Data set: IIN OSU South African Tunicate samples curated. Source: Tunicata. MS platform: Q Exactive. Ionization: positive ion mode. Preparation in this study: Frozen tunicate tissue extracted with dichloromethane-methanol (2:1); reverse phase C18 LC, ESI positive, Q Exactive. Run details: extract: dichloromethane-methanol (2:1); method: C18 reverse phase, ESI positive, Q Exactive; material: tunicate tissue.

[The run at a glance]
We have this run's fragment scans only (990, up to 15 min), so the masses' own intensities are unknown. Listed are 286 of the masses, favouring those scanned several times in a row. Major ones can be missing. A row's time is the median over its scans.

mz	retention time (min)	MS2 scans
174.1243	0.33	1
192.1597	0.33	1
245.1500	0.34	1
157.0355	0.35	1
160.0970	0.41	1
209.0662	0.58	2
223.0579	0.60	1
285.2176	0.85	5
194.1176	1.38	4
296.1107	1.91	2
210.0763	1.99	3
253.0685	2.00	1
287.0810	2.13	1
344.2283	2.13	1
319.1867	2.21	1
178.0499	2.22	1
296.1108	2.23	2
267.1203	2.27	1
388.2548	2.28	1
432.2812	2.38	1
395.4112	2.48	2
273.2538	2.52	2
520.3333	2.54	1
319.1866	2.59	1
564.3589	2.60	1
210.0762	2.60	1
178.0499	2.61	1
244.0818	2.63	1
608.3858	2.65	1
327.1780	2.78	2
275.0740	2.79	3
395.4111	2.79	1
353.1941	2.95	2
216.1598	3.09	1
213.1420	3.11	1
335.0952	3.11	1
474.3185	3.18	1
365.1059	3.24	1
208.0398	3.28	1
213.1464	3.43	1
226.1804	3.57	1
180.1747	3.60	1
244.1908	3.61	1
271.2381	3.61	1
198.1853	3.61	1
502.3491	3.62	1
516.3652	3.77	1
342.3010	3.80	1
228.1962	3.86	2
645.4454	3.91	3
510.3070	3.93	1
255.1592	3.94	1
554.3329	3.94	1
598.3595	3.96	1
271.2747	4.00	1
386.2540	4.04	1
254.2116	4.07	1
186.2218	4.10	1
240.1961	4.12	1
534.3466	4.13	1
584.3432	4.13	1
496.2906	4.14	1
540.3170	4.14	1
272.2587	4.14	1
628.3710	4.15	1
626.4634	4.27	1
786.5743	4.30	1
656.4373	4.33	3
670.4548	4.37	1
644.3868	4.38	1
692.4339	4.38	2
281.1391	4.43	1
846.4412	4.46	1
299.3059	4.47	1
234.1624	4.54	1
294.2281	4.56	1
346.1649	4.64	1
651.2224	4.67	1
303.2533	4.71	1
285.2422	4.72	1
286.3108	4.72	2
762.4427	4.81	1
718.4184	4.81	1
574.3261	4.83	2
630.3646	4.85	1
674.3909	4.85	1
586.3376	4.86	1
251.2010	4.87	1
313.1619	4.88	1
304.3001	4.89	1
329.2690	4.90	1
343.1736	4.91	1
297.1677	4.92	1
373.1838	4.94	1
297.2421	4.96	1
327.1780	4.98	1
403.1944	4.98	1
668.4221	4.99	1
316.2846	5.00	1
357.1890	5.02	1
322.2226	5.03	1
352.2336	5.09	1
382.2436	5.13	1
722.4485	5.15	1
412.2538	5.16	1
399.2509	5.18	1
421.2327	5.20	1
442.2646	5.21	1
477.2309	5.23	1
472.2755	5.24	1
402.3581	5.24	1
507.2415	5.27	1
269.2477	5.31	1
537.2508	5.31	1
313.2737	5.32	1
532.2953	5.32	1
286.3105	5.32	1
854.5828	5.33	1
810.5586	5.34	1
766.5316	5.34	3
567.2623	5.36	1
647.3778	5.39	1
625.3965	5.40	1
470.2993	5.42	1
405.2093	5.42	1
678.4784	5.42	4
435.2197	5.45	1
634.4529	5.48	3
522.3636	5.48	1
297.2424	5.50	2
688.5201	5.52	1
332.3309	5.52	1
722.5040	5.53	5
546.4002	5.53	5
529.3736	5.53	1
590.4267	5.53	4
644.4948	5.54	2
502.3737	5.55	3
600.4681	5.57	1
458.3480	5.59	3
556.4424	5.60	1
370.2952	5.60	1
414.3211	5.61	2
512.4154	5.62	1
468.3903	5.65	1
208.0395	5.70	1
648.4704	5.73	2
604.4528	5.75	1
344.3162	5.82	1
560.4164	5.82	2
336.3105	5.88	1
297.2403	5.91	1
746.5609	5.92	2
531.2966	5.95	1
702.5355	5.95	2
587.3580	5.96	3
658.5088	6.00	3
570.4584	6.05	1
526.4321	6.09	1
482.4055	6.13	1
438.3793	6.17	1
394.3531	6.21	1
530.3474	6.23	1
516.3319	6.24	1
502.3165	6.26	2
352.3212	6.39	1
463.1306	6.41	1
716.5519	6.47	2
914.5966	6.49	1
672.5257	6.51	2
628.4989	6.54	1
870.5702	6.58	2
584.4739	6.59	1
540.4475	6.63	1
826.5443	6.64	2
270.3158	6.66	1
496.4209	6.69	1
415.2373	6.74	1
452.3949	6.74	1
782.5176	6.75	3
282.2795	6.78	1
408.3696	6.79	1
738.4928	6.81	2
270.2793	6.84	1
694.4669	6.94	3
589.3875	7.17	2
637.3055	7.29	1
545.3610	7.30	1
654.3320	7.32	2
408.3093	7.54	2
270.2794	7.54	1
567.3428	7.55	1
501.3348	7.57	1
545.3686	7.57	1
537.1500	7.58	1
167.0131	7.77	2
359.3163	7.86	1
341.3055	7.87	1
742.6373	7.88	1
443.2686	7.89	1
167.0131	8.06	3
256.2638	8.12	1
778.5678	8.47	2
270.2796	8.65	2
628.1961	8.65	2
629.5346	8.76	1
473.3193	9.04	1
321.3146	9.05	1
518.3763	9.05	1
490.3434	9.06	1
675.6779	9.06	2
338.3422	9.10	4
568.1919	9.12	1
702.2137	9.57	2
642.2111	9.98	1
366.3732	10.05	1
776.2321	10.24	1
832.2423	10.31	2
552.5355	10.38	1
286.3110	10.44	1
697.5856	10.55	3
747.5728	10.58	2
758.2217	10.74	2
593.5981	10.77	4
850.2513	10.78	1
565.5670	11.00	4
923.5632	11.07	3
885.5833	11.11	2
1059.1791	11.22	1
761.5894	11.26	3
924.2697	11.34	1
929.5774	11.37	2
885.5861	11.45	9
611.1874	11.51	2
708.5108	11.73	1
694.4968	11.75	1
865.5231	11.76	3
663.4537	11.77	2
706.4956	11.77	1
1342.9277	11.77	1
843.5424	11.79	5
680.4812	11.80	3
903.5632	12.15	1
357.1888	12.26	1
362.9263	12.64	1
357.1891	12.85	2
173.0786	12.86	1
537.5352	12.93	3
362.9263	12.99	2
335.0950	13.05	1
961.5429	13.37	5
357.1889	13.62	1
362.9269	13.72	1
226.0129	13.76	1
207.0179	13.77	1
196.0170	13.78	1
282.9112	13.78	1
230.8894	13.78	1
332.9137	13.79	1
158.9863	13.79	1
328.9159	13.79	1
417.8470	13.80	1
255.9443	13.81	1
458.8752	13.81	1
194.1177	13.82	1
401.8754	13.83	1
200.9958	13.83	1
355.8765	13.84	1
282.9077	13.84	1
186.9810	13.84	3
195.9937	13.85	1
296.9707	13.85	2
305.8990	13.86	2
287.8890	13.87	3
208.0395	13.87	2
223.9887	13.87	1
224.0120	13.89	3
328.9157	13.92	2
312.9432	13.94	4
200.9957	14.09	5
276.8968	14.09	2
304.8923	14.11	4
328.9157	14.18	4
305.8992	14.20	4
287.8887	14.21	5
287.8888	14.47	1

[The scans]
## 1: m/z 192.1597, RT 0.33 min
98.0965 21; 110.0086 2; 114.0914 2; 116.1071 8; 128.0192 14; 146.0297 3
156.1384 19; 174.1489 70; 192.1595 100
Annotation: Triisopropanolamine, C9H21NO3, [M+H]+, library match (level 2). SMILES CC(O)CN(CC(C)O)CC(C)O.
Fragment ions: 98.0965 C6H12N+; 114.0914 C6H12NO+; 116.1071 C6H14NO+ (loss of C3H8O2); 156.1384 C9H18NO+ (loss of 2 H2O); 174.1489 C9H20NO2+ (loss of H2O); 192.1595 C9H22NO3+ (precursor)

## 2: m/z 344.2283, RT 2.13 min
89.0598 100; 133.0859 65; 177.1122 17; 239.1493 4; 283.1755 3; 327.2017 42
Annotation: Best structure, with high confidence: heptaethylene glycol, OCCOCCOCCOCCOCCOCCOCCO (C14H30O8, [M+NH4]+).
Structure candidates for C14H30O8 [M+NH4]+, most likely first: 96% heptaethylene glycol, OCCOCCOCCOCCOCCOCCOCCO; 4% other
Fragment ions: 89.0598 C4H9O2+; 133.0859 C6H13O3+; 177.1122 C8H17O4+; 327.2017 C14H31O8+ (loss of NH3)

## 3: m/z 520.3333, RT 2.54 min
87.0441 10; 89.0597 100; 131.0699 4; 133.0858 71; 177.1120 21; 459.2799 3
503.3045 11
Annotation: undecaethylene glycol, C22H46O12, [M+NH4]+, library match (level 2). SMILES OCCOCCOCCOCCOCCOCCOCCOCCOCCOCCOCCO. Class: Organic oxygen compounds > Organooxygen compounds.
Fragment ions: 87.0441 C4H7O2+; 89.0597 C4H9O2+; 131.0699 C6H11O3+; 133.0858 C6H13O3+; 177.1120 C8H17O4+; 503.3045 C22H47O12+ (loss of NH3)

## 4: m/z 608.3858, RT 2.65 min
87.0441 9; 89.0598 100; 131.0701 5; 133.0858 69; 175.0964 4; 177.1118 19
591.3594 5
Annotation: [M+NH4]+ of C26H54O14. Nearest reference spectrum HO-PEG13-OH, OCCOCCOCCOCCOCCOCCOCCOCCOCCOCCOCCOCCOCCO; the fit is partial, so an isomer is as likely.
Fragment ions: 87.0441 C4H7O2+; 89.0598 C4H9O2+; 133.0858 C6H13O3+; 177.1118 C8H17O4+

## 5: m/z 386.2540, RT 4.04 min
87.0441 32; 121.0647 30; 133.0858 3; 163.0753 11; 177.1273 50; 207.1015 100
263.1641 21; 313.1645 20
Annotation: Likely Cc1cc(CCC(=O)OCCOCCOCCO)cc(C(C)(C)C)c1O (C20H32O6, [M+NH4]+). Class: Benzene and substituted derivatives.
Structure candidates for C20H32O6 [M+NH4]+, most likely first: 80% Cc1cc(CCC(=O)OCCOCCOCCO)cc(C(C)(C)C)c1O; 20% other
Fragment ions: 87.0441 C4H7O2+; 121.0647 C8H9O+; 163.0753 C10H11O2+; 177.1273 C12H17O+; 207.1015 C12H15O3+; 313.1645 C16H25O6+ (loss of C4H11N)

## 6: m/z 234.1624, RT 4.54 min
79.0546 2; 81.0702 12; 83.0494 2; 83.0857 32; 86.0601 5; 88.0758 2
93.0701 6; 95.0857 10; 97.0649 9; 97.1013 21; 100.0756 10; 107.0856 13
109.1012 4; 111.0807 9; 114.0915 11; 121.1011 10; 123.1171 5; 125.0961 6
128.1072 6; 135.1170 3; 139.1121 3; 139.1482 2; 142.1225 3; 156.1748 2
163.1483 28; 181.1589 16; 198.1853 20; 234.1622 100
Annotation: [M+H]+ of C12H24ClNO; a weak lead is 12-chlorododecanamide, NC(=O)CCCCCCCCCCCCl or something close to it.
Fragment ions: 79.0546 C6H7+; 81.0702 C6H9+; 83.0494 C5H7O+; 83.0857 C6H11+; 86.0601 C4H8NO+; 88.0758 C4H10NO+; 93.0701 C7H9+; 95.0857 C7H11+; 97.0649 C6H9O+; 97.1013 C7H13+; 100.0756 C5H10NO+; 107.0856 C8H11+; 109.1012 C8H13+; 111.0807 C7H11O+; 114.0915 C6H12NO+; 121.1011 C9H13+; 123.1171 C9H15+; 125.0961 C8H13O+; 128.1072 C7H14NO+; 139.1482 C10H19+ (loss of C2H6ClNO); 142.1225 C8H16NO+ (loss of C4H9Cl); 156.1748 C10H22N+ (loss of C2H3ClO); 198.1853 C12H24NO+ (loss of HCl); 234.1622 C12H25ClNO+ (precursor)

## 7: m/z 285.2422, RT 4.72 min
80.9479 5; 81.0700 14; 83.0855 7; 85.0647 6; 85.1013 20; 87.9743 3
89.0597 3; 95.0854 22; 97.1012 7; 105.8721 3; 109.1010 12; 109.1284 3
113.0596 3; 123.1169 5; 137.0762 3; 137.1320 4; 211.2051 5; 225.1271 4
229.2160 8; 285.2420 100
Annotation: A weak lead: MG 14:0, C17H34O4, [M+H-H2O]+.
Fragment ions: 81.0700 C6H9+; 83.0855 C6H11+; 85.0647 C5H9O+; 85.1013 C6H13+; 95.0854 C7H11+; 97.1012 C7H13+; 109.1010 C8H13+; 113.0596 C6H9O2+; 123.1169 C9H15+; 137.1320 C10H17+; 211.2051 C14H27O+ (loss of C3H6O2); 229.2160 C14H29O2+ (loss of C3H4O); 285.2420 C17H33O3+ (precursor)

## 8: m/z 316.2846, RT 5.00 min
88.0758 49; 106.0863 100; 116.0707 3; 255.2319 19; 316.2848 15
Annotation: [M+H]+ of C18H37NO3; probably N,N-bis(2-hydroxyethyl)tetradecanamide, CCCCCCCCCCCCCC(=O)N(CCO)CCO or a near isomer. Class: Fatty Acyls.
Fragment ions: 88.0758 C4H10NO+; 106.0863 C4H12NO2+; 255.2319 C16H31O2+ (loss of C2H7NO); 316.2848 C18H38NO3+ (precursor)

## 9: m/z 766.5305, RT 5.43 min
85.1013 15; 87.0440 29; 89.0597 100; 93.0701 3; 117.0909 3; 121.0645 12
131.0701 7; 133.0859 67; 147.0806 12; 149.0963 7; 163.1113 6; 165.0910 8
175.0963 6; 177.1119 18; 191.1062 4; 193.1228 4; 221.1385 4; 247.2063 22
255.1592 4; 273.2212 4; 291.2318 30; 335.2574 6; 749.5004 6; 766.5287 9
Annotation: [M+NH4]+ of C39H72O13; a weak lead is CCCCCCCCCc1ccc(OCCOCCOCCOCCOCCOCCOCCOCCOCCOCCOCCOCCO)cc1 or something close to it.
Structure candidates for C39H72O13 [M+NH4]+, most likely first: 33% CCCCCCCCCc1ccc(OCCOCCOCCOCCOCCOCCOCCOCCOCCOCCOCCOCCO)cc1; 4% CCCCCCC(C)(C)c1ccc(OCCOCCOCCOCCOCCOCCOCCOCCOCCOCCOCCOCCO)cc1; 63% other
Fragment ions: 85.1013 C6H13+; 87.0440 C4H7O2+; 89.0597 C4H9O2+; 121.0645 C8H9O+; 131.0701 C6H11O3+; 133.0859 C6H13O3+; 147.0806 C10H11O+; 149.0963 C10H13O+; 163.1113 C11H15O+; 165.0910 C10H13O2+; 175.0963 C8H15O4+; 177.1119 C8H17O4+; 191.1062 C12H15O2+; 193.1228 C12H17O2+; 221.1385 C10H21O5+; 247.2063 C17H27O+; 255.1592 C14H23O4+; 273.2212 C19H29O+; 291.2318 C19H31O2+; 335.2574 C21H35O3+; 766.5287 C39H76NO13+ (precursor)

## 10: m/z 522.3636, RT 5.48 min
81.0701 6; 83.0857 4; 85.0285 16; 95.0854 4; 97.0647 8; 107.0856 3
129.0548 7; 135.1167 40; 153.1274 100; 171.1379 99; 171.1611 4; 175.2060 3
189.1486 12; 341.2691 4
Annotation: [M+NH4]+ of C26H48O9; probably Rha-C10-C10, CCCCCCCC(CC(=O)O)OC(=O)CC(CCCCCCC)OC1OC(C)C(O)C(O)C1O or a near isomer.
Fragment ions: 81.0701 C6H9+; 85.0285 C4H5O2+; 95.0854 C7H11+; 97.0647 C6H9O+; 129.0548 C6H9O3+; 135.1167 C10H15+; 153.1274 C10H17O+; 171.1379 C10H19O2+; 189.1486 C10H21O3+; 341.2691 C20H37O4+

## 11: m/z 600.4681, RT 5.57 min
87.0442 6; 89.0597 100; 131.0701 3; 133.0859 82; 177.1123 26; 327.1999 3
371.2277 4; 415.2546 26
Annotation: [M+NH4]+ of C30H62O10; probably Polidocanol, CCCCCCCCCCCCOCCOCCOCCOCCOCCOCCOCCOCCOCCO or a near isomer.
Fragment ions: 87.0442 C4H7O2+; 89.0597 C4H9O2+; 133.0859 C6H13O3+; 177.1123 C8H17O4+; 415.2546 C18H39O10+

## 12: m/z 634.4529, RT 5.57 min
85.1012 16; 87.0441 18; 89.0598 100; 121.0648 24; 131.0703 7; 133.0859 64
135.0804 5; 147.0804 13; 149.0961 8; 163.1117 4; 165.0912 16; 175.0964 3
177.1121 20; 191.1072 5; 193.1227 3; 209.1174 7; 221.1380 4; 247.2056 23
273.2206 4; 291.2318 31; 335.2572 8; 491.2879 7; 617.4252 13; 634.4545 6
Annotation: Putatively Nonoxynol-9 (C33H60O10, [M+NH4]+): CCCCCCCCCc1ccc(OCCOCCOCCOCCOCCOCCOCCOCCOCCO)cc1. Class: Phenol ethers.
Fragment ions: 85.1012 C6H13+; 87.0441 C4H7O2+; 89.0598 C4H9O2+; 121.0648 C8H9O+; 131.0703 C6H11O3+; 133.0859 C6H13O3+; 135.0804 C9H11O+; 147.0804 C10H11O+; 149.0961 C10H13O+; 163.1117 C11H15O+; 165.0912 C10H13O2+; 175.0964 C8H15O4+; 177.1121 C8H17O4+; 191.1072 C12H15O2+; 193.1227 C12H17O2+; 209.1174 C12H17O3+; 221.1380 C10H21O5+; 247.2056 C17H27O+; 273.2206 C19H29O+; 291.2318 C19H31O2+; 335.2572 C21H35O3+; 617.4252 C33H61O10+ (loss of NH3); 634.4545 C33H64NO10+ (precursor)

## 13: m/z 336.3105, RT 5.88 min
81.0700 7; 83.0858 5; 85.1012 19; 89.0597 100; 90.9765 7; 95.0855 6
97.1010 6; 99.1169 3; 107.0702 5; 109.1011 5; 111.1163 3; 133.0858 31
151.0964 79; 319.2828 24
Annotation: [M+NH4]+ of C18H38O4; probably Triethylene Glycol Monododecyl Ether, CCCCCCCCCCCCOCCOCCOCCO or a near isomer. Class: Organooxygen compounds.
Fragment ions: 81.0700 C6H9+; 83.0858 C6H11+; 85.1012 C6H13+; 95.0855 C7H11+; 97.1010 C7H13+; 107.0702 C4H11O3+; 109.1011 C8H13+; 151.0964 C6H15O4+; 319.2828 C18H39O4+ (loss of NH3)

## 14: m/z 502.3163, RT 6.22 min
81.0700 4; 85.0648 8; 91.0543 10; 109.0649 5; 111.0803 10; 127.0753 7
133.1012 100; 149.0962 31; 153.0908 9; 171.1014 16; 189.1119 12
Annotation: Level 3: C29H40O6 | [M+NH4]+ | CCCc1ccc(C2OC(C(O)CO)C3OC(c4ccc(CCC)cc4)OC(CCC)C3O2)cc1 or isomer.
Fragment ions: 85.0648 C5H9O+; 91.0543 C7H7+; 109.0649 C7H9O+; 133.1012 C10H13+; 149.0962 C10H13O+; 153.0908 C9H13O2+; 171.1014 C9H15O3+; 189.1119 C9H17O4+

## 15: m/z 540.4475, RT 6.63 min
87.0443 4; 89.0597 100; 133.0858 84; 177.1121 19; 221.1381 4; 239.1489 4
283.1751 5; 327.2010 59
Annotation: [M+NH4]+ of C28H58O8; a weak lead is CCCCCCCCCCCCCCOCCOCCOCCOCCOCCOCCOCCO or something close to it.
Fragment ions: 87.0443 C4H7O2+; 239.1489 C10H23O6+; 283.1751 C12H27O7+; 327.2010 C14H31O8+

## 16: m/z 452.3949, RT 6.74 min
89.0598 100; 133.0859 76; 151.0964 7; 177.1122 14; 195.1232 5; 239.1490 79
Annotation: [M+NH4]+ of C24H50O6; probably CCCCCCCCCCCCCCOCCOCCOCCOCCOCCO or a near isomer. Class: Organooxygen compounds.
Fragment ions: 151.0964 C6H15O4+; 195.1232 C8H19O5+; 239.1490 C10H23O6+

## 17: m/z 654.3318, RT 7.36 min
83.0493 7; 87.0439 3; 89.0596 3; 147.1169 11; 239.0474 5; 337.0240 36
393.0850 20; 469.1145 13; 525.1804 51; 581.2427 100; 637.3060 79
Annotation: [M+NH4]+ of C33H50O8P2; best candidate, uncertain: CC(C)(C)c1ccc(OP2(=O)OCC3(CO2)COP(=O)(Oc2ccc(C(C)(C)C)cc2C(C)(C)C)OC3)c(C(C)(C)C)c1. Class: Organic phosphoric acids and derivatives.
Structure candidates for C33H50O8P2 [M+NH4]+, most likely first: 66% CC(C)(C)c1ccc(OP2(=O)OCC3(CO2)COP(=O)(Oc2ccc(C(C)(C)C)cc2C(C)(C)C)OC3)c(C(C)(C)C)c1; 34% other
Fragment ions: 83.0493 C5H7O+; 147.1169 C11H15+; 239.0474 C11H12O4P+; 337.0240 C11H15O8P2+; 393.0850 C15H23O8P2+; 525.1804 C25H35O8P2+; 581.2427 C29H43O8P2+ (loss of C4H11N); 637.3060 C33H51O8P2+ (loss of NH3)

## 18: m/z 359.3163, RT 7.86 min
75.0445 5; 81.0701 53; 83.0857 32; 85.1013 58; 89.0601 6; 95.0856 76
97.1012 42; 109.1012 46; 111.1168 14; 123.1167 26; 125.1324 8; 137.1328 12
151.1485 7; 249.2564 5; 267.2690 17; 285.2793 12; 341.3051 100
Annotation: Tentative: MG 18:0 (C21H42O4, [M+H]+).
Fragment ions: 75.0445 C3H7O2+; 81.0701 C6H9+; 83.0857 C6H11+; 85.1013 C6H13+; 95.0856 C7H11+; 97.1012 C7H13+; 109.1012 C8H13+; 111.1168 C8H15+; 123.1167 C9H15+; 125.1324 C9H17+; 137.1328 C10H17+; 151.1485 C11H19+; 267.2690 C18H35O+ (loss of C3H8O3); 285.2793 C18H37O2+ (loss of C3H6O2); 341.3051 C21H41O3+ (loss of H2O)

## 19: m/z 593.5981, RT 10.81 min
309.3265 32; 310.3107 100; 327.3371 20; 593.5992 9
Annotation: [M+H]+ of C38H76N2O2; probably CCCCCCCCCCCCCCCCCC(=O)NCCNC(=O)CCCCCCCCCCCCCCCCC or a near isomer. Class: Fatty Acyls.
Fragment ions: 309.3265 C20H41N2+; 310.3107 C20H40NO+; 327.3371 C20H43N2O+; 593.5992 C38H77N2O2+ (precursor)

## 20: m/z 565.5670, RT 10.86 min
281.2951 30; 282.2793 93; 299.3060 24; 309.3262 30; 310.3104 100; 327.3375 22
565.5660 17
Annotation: [M+H]+ of C36H72N2O2; probably N-[2-(hexadecanoylamino)ethyl]octadecanamide, CCCCCCCCCCCCCCCCCC(=O)NCCNC(=O)CCCCCCCCCCCCCCC or a near isomer. Class: Fatty Acyls.
Fragment ions: 281.2951 C18H37N2+; 282.2793 C18H36NO+; 299.3060 C18H39N2O+; 309.3262 C20H41N2+; 310.3104 C20H40NO+; 327.3375 C20H43N2O+; 565.5660 C36H73N2O2+ (precursor)

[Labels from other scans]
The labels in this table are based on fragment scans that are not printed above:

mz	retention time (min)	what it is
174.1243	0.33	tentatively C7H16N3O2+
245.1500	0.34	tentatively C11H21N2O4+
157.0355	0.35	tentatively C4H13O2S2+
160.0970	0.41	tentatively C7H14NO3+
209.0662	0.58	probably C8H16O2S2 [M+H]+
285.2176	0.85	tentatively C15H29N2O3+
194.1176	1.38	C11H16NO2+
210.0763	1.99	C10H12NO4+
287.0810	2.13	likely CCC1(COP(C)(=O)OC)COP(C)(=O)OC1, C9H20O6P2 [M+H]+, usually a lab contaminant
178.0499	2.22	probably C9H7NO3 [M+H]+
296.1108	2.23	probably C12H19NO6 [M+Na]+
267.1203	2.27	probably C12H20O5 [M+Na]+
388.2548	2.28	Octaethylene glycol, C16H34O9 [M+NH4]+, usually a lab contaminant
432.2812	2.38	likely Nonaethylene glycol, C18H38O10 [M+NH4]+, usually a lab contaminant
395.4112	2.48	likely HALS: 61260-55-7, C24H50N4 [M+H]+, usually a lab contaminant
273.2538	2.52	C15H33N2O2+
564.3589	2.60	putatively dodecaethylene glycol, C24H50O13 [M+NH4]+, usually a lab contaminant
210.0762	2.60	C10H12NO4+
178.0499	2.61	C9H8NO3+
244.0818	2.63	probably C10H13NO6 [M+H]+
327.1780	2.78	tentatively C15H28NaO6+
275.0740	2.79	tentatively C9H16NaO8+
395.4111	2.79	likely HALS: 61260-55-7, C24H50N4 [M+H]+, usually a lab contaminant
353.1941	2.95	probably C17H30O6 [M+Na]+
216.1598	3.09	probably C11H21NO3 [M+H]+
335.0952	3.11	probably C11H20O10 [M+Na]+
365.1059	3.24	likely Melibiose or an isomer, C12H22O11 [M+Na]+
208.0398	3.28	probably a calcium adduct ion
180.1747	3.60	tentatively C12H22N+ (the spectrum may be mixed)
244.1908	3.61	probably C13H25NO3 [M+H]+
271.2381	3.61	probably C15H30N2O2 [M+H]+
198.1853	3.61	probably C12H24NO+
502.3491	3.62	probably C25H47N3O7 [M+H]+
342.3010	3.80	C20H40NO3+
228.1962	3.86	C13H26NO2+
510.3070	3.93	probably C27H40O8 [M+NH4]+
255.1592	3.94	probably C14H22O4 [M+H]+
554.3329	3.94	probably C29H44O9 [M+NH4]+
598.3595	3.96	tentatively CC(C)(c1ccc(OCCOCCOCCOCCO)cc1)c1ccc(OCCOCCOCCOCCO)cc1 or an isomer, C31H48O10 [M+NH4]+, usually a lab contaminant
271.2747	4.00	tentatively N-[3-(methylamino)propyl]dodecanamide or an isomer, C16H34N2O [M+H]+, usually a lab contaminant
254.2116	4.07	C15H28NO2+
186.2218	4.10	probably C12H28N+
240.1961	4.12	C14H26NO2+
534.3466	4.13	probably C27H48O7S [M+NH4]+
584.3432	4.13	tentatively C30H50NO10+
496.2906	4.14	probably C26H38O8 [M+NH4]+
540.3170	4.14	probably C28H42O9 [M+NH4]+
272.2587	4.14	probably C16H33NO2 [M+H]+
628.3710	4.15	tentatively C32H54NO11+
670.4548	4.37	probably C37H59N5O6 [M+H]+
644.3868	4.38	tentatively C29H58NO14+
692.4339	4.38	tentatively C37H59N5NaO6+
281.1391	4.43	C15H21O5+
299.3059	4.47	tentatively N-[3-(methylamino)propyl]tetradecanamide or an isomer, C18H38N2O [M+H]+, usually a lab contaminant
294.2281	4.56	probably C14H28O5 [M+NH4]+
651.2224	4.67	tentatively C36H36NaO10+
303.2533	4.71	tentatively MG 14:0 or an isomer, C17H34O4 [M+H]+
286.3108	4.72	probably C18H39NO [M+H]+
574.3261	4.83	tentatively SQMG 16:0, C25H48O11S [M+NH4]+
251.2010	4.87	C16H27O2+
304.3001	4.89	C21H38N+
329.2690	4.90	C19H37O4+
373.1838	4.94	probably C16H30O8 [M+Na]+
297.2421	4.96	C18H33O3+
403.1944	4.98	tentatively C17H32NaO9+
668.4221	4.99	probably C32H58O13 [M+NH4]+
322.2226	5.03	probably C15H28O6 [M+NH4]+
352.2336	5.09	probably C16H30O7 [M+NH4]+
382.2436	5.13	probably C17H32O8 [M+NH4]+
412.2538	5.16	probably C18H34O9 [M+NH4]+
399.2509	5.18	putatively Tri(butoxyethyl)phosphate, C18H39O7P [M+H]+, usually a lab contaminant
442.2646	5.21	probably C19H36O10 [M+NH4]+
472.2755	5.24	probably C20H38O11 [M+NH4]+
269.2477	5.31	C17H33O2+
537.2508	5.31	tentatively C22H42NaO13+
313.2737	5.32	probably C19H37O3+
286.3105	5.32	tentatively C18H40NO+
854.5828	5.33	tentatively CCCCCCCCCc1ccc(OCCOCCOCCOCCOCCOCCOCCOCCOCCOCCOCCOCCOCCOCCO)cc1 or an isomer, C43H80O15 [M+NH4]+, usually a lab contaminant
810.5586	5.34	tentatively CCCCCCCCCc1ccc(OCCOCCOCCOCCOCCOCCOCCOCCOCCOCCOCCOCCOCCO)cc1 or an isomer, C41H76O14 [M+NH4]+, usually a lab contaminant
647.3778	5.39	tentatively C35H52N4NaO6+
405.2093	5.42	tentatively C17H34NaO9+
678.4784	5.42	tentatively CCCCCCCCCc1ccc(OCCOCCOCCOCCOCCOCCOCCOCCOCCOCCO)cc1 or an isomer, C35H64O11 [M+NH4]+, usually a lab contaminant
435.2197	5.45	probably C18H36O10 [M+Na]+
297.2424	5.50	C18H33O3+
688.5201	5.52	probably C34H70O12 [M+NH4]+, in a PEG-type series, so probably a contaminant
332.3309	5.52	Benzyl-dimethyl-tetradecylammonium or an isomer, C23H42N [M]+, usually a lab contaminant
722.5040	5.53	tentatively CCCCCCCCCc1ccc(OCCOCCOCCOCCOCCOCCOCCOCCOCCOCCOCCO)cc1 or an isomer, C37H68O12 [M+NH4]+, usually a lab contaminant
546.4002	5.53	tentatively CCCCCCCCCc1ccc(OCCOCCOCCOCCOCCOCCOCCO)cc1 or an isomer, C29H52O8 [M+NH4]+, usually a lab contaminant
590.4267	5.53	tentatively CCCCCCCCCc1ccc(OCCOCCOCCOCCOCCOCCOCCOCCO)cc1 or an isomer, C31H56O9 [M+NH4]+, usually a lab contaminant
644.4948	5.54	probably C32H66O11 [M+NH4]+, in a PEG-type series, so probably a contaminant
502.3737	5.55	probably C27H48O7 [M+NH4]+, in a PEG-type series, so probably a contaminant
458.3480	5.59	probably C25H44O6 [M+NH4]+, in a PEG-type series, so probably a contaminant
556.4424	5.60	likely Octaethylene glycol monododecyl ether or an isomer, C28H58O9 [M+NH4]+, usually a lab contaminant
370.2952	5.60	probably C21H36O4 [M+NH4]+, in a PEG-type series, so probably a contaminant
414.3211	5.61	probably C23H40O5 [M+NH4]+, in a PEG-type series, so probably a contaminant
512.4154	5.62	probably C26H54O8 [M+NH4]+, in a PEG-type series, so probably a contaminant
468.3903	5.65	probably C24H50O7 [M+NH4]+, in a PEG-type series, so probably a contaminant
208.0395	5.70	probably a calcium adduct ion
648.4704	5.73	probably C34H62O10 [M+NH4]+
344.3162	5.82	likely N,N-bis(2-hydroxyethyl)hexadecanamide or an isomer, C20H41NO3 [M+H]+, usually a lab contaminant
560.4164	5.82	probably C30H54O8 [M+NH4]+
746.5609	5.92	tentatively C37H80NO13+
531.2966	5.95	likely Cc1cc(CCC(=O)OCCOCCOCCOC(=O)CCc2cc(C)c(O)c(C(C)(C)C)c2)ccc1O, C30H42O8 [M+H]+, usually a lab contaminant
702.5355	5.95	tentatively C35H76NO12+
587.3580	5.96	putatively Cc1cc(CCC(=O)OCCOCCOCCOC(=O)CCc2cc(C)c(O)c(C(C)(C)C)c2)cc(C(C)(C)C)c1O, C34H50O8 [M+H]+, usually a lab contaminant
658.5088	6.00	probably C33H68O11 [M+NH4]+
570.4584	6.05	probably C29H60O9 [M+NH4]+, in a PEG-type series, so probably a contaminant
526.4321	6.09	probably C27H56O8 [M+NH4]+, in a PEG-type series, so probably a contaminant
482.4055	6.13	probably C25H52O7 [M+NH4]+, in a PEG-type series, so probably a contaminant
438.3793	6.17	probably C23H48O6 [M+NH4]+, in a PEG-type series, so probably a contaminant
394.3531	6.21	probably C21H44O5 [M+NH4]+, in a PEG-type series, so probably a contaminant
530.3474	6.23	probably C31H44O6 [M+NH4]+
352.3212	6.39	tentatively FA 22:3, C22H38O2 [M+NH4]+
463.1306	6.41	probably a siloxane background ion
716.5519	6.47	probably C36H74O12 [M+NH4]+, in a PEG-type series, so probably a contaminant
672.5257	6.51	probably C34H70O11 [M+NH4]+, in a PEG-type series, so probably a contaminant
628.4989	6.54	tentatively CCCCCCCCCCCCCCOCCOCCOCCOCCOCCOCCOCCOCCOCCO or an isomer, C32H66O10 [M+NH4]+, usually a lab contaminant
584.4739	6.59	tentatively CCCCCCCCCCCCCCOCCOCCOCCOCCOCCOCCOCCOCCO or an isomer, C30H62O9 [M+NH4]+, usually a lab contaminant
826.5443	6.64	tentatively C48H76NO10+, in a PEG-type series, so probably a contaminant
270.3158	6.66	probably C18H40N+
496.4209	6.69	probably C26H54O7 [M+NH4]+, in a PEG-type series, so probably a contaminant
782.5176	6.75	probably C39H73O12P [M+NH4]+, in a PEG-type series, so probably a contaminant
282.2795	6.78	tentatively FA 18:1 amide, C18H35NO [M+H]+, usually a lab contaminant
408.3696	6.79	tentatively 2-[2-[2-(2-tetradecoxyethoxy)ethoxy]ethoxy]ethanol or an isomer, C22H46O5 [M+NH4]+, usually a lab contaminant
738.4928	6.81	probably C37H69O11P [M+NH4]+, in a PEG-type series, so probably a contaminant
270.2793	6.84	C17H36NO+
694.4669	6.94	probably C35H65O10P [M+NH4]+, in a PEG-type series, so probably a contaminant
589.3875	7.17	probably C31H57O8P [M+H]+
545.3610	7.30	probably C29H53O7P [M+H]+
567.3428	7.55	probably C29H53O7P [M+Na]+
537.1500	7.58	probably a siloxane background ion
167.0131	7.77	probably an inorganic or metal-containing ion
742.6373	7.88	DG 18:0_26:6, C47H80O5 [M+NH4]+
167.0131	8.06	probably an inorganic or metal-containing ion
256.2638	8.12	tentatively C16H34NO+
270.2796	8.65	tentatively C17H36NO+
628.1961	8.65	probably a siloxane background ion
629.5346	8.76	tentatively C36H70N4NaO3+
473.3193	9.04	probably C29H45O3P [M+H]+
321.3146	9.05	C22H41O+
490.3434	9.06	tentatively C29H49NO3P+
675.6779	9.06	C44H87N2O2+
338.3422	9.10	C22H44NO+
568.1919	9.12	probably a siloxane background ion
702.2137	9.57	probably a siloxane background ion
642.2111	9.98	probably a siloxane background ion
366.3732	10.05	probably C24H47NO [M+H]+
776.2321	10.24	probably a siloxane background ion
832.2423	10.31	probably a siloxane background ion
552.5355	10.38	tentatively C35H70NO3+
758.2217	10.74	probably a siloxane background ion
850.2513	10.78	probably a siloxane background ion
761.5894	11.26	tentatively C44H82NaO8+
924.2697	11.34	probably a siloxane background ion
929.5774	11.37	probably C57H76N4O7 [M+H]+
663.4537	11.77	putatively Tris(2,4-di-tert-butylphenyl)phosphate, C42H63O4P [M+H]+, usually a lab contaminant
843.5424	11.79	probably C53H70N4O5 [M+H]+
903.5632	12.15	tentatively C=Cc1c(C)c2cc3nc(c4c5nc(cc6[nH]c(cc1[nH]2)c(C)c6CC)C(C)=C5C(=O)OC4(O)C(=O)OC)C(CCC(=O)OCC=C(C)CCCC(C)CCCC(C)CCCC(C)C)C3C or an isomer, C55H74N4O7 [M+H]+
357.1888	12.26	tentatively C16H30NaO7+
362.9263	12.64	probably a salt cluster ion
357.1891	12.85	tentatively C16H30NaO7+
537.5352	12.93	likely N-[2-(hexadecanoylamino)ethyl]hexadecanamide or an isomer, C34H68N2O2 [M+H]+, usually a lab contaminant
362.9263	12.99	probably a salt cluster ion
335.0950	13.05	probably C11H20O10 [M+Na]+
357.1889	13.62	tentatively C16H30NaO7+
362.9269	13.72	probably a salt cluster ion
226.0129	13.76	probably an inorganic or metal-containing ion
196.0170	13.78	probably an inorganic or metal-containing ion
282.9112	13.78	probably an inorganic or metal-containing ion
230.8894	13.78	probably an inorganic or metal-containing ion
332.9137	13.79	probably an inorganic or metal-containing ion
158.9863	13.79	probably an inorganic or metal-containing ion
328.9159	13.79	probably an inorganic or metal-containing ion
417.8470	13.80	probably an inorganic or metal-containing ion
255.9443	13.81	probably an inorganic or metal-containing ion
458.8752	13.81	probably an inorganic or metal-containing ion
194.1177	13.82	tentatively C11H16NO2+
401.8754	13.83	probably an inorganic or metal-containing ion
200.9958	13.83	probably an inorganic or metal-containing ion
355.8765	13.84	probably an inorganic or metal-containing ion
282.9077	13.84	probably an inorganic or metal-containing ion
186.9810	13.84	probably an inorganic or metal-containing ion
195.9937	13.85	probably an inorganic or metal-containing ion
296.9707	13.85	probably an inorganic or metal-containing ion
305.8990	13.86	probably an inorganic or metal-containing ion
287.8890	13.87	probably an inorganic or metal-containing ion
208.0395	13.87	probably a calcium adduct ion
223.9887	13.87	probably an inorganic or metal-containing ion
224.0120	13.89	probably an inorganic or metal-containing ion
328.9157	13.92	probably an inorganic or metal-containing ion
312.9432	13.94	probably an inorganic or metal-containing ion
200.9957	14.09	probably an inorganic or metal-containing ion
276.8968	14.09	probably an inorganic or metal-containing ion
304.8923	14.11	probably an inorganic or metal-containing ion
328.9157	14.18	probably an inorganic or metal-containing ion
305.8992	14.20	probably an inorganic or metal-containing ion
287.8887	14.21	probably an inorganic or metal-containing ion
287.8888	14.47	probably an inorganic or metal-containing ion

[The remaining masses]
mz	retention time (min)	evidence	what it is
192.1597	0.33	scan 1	putatively Triisopropanolamine, C9H21NO3 [M+H]+, usually a lab contaminant
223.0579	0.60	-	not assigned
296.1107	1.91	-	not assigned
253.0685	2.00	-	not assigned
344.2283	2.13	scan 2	heptaethylene glycol, C14H30O8 [M+NH4]+, usually a lab contaminant
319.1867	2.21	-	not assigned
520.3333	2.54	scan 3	putatively undecaethylene glycol, C22H46O12 [M+NH4]+, usually a lab contaminant
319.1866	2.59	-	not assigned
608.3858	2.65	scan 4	tentatively HO-PEG13-OH or an isomer, C26H54O14 [M+NH4]+, usually a lab contaminant
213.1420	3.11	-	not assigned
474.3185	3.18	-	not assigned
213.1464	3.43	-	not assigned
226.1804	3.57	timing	probably [M+H-H2O]+ of the molecule that gives 244.1908 (C13H25NO3)
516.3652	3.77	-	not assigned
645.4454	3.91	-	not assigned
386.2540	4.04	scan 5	likely Cc1cc(CCC(=O)OCCOCCOCCO)cc(C(C)(C)C)c1O, C20H32O6 [M+NH4]+, usually a lab contaminant
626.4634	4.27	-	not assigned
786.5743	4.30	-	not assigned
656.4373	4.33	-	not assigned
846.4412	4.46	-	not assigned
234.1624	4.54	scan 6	tentatively 12-chlorododecanamide or an isomer, C12H24ClNO [M+H]+
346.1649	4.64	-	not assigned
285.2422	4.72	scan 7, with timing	probably [M+H-H2O]+ of the molecule that gives 303.2533 (tentatively MG 14:0 or an isomer)
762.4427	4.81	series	likely an ethoxylated polymer, in a series 44.026 Da apart in neutral mass
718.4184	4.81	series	likely an ethoxylated polymer, in a series 44.026 Da apart in neutral mass
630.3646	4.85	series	likely an ethoxylated polymer, in a series 44.026 Da apart in neutral mass
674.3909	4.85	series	likely an ethoxylated polymer, in a series 44.026 Da apart in neutral mass
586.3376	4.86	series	likely an ethoxylated polymer, in a series 44.026 Da apart in neutral mass
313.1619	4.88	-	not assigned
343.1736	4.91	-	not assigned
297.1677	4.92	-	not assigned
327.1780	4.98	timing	probably [M+Na]+ of the molecule that gives 322.2226 (C15H28O6)
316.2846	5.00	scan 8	likely N,N-bis(2-hydroxyethyl)tetradecanamide or an isomer, C18H37NO3 [M+H]+, usually a lab contaminant
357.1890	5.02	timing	probably [M+Na]+ of the molecule that gives 352.2336 (C16H30O7)
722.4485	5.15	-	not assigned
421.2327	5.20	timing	probably [M+Na]+ of the molecule that gives 399.2509 (putatively Tri(butoxyethyl)phosphate), usually a lab contaminant
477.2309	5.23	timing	probably [M+Na]+ of the molecule that gives 472.2755 (C20H38O11)
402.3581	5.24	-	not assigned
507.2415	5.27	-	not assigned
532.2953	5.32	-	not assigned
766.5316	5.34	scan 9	tentatively CCCCCCCCCc1ccc(OCCOCCOCCOCCOCCOCCOCCOCCOCCOCCOCCOCCO)cc1 or an isomer, C39H72O13 [M+NH4]+, usually a lab contaminant
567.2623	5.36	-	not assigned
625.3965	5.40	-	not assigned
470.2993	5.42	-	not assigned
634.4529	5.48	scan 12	putatively Nonoxynol-9, C33H60O10 [M+NH4]+, usually a lab contaminant
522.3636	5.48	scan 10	likely Rha-C10-C10 or an isomer, C26H48O9 [M+NH4]+
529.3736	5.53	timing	probably [M+H]+ of the molecule that gives 546.4002 (tentatively CCCCCCCCCc1ccc(OCCOCCOCCOCCOCCOCCOCCO)cc1 or an isomer), usually a lab contaminant
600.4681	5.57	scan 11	likely Polidocanol or an isomer, C30H62O10 [M+NH4]+, usually a lab contaminant
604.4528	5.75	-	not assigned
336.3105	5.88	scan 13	likely Triethylene Glycol Monododecyl Ether or an isomer, C18H38O4 [M+NH4]+, usually a lab contaminant
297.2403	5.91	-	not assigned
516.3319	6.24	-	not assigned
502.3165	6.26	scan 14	tentatively CCCc1ccc(C2OC(C(O)CO)C3OC(c4ccc(CCC)cc4)OC(CCC)C3O2)cc1 or an isomer, C29H40O6 [M+NH4]+
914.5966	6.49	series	likely an ethoxylated polymer, in a series 44.026 Da apart in neutral mass
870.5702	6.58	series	likely an ethoxylated polymer, in a series 44.026 Da apart in neutral mass
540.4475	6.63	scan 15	tentatively CCCCCCCCCCCCCCOCCOCCOCCOCCOCCOCCOCCO or an isomer, C28H58O8 [M+NH4]+, usually a lab contaminant
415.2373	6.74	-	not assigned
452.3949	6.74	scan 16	likely CCCCCCCCCCCCCCOCCOCCOCCOCCOCCO or an isomer, C24H50O6 [M+NH4]+, usually a lab contaminant
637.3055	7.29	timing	probably [M+H]+ of the molecule that gives 654.3320 (C33H50O8P2), usually a lab contaminant
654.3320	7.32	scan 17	tentatively CC(C)(C)c1ccc(OP2(=O)OCC3(CO2)COP(=O)(Oc2ccc(C(C)(C)C)cc2C(C)(C)C)OC3)c(C(C)(C)C)c1, C33H50O8P2 [M+NH4]+, usually a lab contaminant
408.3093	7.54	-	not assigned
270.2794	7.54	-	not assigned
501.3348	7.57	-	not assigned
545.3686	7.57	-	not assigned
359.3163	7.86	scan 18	tentatively MG 18:0 or an isomer, C21H42O4 [M+H]+
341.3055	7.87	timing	probably [M+H-H2O]+ of the molecule that gives 359.3163 (tentatively MG 18:0 or an isomer)
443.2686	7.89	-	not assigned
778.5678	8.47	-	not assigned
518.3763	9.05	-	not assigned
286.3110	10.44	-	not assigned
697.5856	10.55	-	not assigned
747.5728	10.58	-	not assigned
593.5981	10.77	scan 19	likely CCCCCCCCCCCCCCCCCC(=O)NCCNC(=O)CCCCCCCCCCCCCCCCC or an isomer, C38H76N2O2 [M+H]+, usually a lab contaminant
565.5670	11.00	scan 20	likely N-[2-(hexadecanoylamino)ethyl]octadecanamide or an isomer, C36H72N2O2 [M+H]+, usually a lab contaminant
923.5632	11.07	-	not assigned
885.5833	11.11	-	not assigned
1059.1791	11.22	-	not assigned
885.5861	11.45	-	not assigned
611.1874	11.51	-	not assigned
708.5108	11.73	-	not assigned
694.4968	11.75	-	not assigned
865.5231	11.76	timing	probably [M+Na]+ of the molecule that gives 843.5424 (C53H70N4O5)
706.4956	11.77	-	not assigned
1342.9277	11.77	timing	probably [2M+NH4]+ of the molecule that gives 663.4537 (putatively Tris(2,4-di-tert-butylphenyl)phosphate), usually a lab contaminant
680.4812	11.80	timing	probably [M+NH4]+ of the molecule that gives 663.4537 (putatively Tris(2,4-di-tert-butylphenyl)phosphate), usually a lab contaminant
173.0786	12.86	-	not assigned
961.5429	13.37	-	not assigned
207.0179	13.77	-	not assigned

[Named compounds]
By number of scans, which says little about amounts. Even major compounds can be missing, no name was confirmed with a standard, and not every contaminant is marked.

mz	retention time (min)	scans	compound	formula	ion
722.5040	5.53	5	tentatively CCCCCCCCCc1ccc(OCCOCCOCCOCCOCCOCCOCCOCCOCCOCCOCCO)cc1 or an isomer, usually a lab contaminant	C37H68O12	[M+NH4]+
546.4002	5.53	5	tentatively CCCCCCCCCc1ccc(OCCOCCOCCOCCOCCOCCOCCO)cc1 or an isomer, usually a lab contaminant	C29H52O8	[M+NH4]+
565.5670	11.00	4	likely N-[2-(hexadecanoylamino)ethyl]octadecanamide or an isomer, usually a lab contaminant	C36H72N2O2	[M+H]+
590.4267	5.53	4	tentatively CCCCCCCCCc1ccc(OCCOCCOCCOCCOCCOCCOCCOCCO)cc1 or an isomer, usually a lab contaminant	C31H56O9	[M+NH4]+
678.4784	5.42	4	tentatively CCCCCCCCCc1ccc(OCCOCCOCCOCCOCCOCCOCCOCCOCCOCCO)cc1 or an isomer, usually a lab contaminant	C35H64O11	[M+NH4]+
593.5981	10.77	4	likely CCCCCCCCCCCCCCCCCC(=O)NCCNC(=O)CCCCCCCCCCCCCCCCC or an isomer, usually a lab contaminant	C38H76N2O2	[M+H]+
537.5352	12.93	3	likely N-[2-(hexadecanoylamino)ethyl]hexadecanamide or an isomer, usually a lab contaminant	C34H68N2O2	[M+H]+
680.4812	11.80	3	putatively Tris(2,4-di-tert-butylphenyl)phosphate, usually a lab contaminant	C42H63O4P	probably [M+NH4]+
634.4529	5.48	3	putatively Nonoxynol-9, usually a lab contaminant	C33H60O10	[M+NH4]+
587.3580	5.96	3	putatively Cc1cc(CCC(=O)OCCOCCOCCOC(=O)CCc2cc(C)c(O)c(C(C)(C)C)c2)cc(C(C)(C)C)c1O, usually a lab contaminant	C34H50O8	[M+H]+
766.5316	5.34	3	tentatively CCCCCCCCCc1ccc(OCCOCCOCCOCCOCCOCCOCCOCCOCCOCCOCCOCCO)cc1 or an isomer, usually a lab contaminant	C39H72O13	[M+NH4]+
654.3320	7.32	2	tentatively CC(C)(C)c1ccc(OP2(=O)OCC3(CO2)COP(=O)(Oc2ccc(C(C)(C)C)cc2C(C)(C)C)OC3)c(C(C)(C)C)c1, usually a lab contaminant	C33H50O8P2	[M+NH4]+
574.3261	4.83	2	tentatively SQMG 16:0	C25H48O11S	[M+NH4]+
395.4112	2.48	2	likely HALS: 61260-55-7, usually a lab contaminant	C24H50N4	[M+H]+
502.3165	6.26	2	tentatively CCCc1ccc(C2OC(C(O)CO)C3OC(c4ccc(CCC)cc4)OC(CCC)C3O2)cc1 or an isomer	C29H40O6	[M+NH4]+
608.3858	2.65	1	tentatively HO-PEG13-OH or an isomer, usually a lab contaminant	C26H54O14	[M+NH4]+
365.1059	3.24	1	likely Melibiose or an isomer	C12H22O11	[M+Na]+
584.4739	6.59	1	tentatively CCCCCCCCCCCCCCOCCOCCOCCOCCOCCOCCOCCOCCO or an isomer, usually a lab contaminant	C30H62O9	[M+NH4]+
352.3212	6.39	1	tentatively FA 22:3	C22H38O2	[M+NH4]+
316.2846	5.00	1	likely N,N-bis(2-hydroxyethyl)tetradecanamide or an isomer, usually a lab contaminant	C18H37NO3	[M+H]+
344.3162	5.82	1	likely N,N-bis(2-hydroxyethyl)hexadecanamide or an isomer, usually a lab contaminant	C20H41NO3	[M+H]+
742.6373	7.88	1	DG 18:0_26:6	C47H80O5	[M+NH4]+
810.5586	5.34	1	tentatively CCCCCCCCCc1ccc(OCCOCCOCCOCCOCCOCCOCCOCCOCCOCCOCCOCCOCCO)cc1 or an isomer, usually a lab contaminant	C41H76O14	[M+NH4]+
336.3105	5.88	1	likely Triethylene Glycol Monododecyl Ether or an isomer, usually a lab contaminant	C18H38O4	[M+NH4]+
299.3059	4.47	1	tentatively N-[3-(methylamino)propyl]tetradecanamide or an isomer, usually a lab contaminant	C18H38N2O	[M+H]+
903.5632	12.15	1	tentatively C=Cc1c(C)c2cc3nc(c4c5nc(cc6[nH]c(cc1[nH]2)c(C)c6CC)C(C)=C5C(=O)OC4(O)C(=O)OC)C(CCC(=O)OCC=C(C)CCCC(C)CCCC(C)CCCC(C)C)C3C or an isomer	C55H74N4O7	[M+H]+
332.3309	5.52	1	Benzyl-dimethyl-tetradecylammonium or an isomer, usually a lab contaminant	C23H42N	[M]+
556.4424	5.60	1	likely Octaethylene glycol monododecyl ether or an isomer, usually a lab contaminant	C28H58O9	[M+NH4]+
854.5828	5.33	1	tentatively CCCCCCCCCc1ccc(OCCOCCOCCOCCOCCOCCOCCOCCOCCOCCOCCOCCOCCOCCO)cc1 or an isomer, usually a lab contaminant	C43H80O15	[M+NH4]+
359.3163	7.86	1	tentatively MG 18:0 or an isomer	C21H42O4	[M+H]+
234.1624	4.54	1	tentatively 12-chlorododecanamide or an isomer	C12H24ClNO	[M+H]+
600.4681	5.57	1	likely Polidocanol or an isomer, usually a lab contaminant	C30H62O10	[M+NH4]+
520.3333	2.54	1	putatively undecaethylene glycol, usually a lab contaminant	C22H46O12	[M+NH4]+
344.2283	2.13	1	heptaethylene glycol, usually a lab contaminant	C14H30O8	[M+NH4]+
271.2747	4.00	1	tentatively N-[3-(methylamino)propyl]dodecanamide or an isomer, usually a lab contaminant	C16H34N2O	[M+H]+
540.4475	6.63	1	tentatively CCCCCCCCCCCCCCOCCOCCOCCOCCOCCOCCOCCO or an isomer, usually a lab contaminant	C28H58O8	[M+NH4]+
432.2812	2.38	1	likely Nonaethylene glycol, usually a lab contaminant	C18H38O10	[M+NH4]+
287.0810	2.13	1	likely CCC1(COP(C)(=O)OC)COP(C)(=O)OC1, usually a lab contaminant	C9H20O6P2	[M+H]+
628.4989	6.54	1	tentatively CCCCCCCCCCCCCCOCCOCCOCCOCCOCCOCCOCCOCCOCCO or an isomer, usually a lab contaminant	C32H66O10	[M+NH4]+
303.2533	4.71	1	tentatively MG 14:0 or an isomer	C17H34O4	[M+H]+
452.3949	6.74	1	likely CCCCCCCCCCCCCCOCCOCCOCCOCCOCCO or an isomer, usually a lab contaminant	C24H50O6	[M+NH4]+
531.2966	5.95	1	likely Cc1cc(CCC(=O)OCCOCCOCCOC(=O)CCc2cc(C)c(O)c(C(C)(C)C)c2)ccc1O, usually a lab contaminant	C30H42O8	[M+H]+
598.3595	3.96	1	tentatively CC(C)(c1ccc(OCCOCCOCCOCCO)cc1)c1ccc(OCCOCCOCCOCCO)cc1 or an isomer, usually a lab contaminant	C31H48O10	[M+NH4]+
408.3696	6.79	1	tentatively 2-[2-[2-(2-tetradecoxyethoxy)ethoxy]ethoxy]ethanol or an isomer, usually a lab contaminant	C22H46O5	[M+NH4]+
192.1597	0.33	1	putatively Triisopropanolamine, usually a lab contaminant	C9H21NO3	[M+H]+
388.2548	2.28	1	Octaethylene glycol, usually a lab contaminant	C16H34O9	[M+NH4]+
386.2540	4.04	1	likely Cc1cc(CCC(=O)OCCOCCOCCO)cc(C(C)(C)C)c1O, usually a lab contaminant	C20H32O6	[M+NH4]+
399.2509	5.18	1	putatively Tri(butoxyethyl)phosphate, usually a lab contaminant	C18H39O7P	[M+H]+
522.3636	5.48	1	likely Rha-C10-C10 or an isomer	C26H48O9	[M+NH4]+
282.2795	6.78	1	tentatively FA 18:1 amide, usually a lab contaminant	C18H35NO	[M+H]+
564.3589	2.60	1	putatively dodecaethylene glycol, usually a lab contaminant	C24H50O13	[M+NH4]+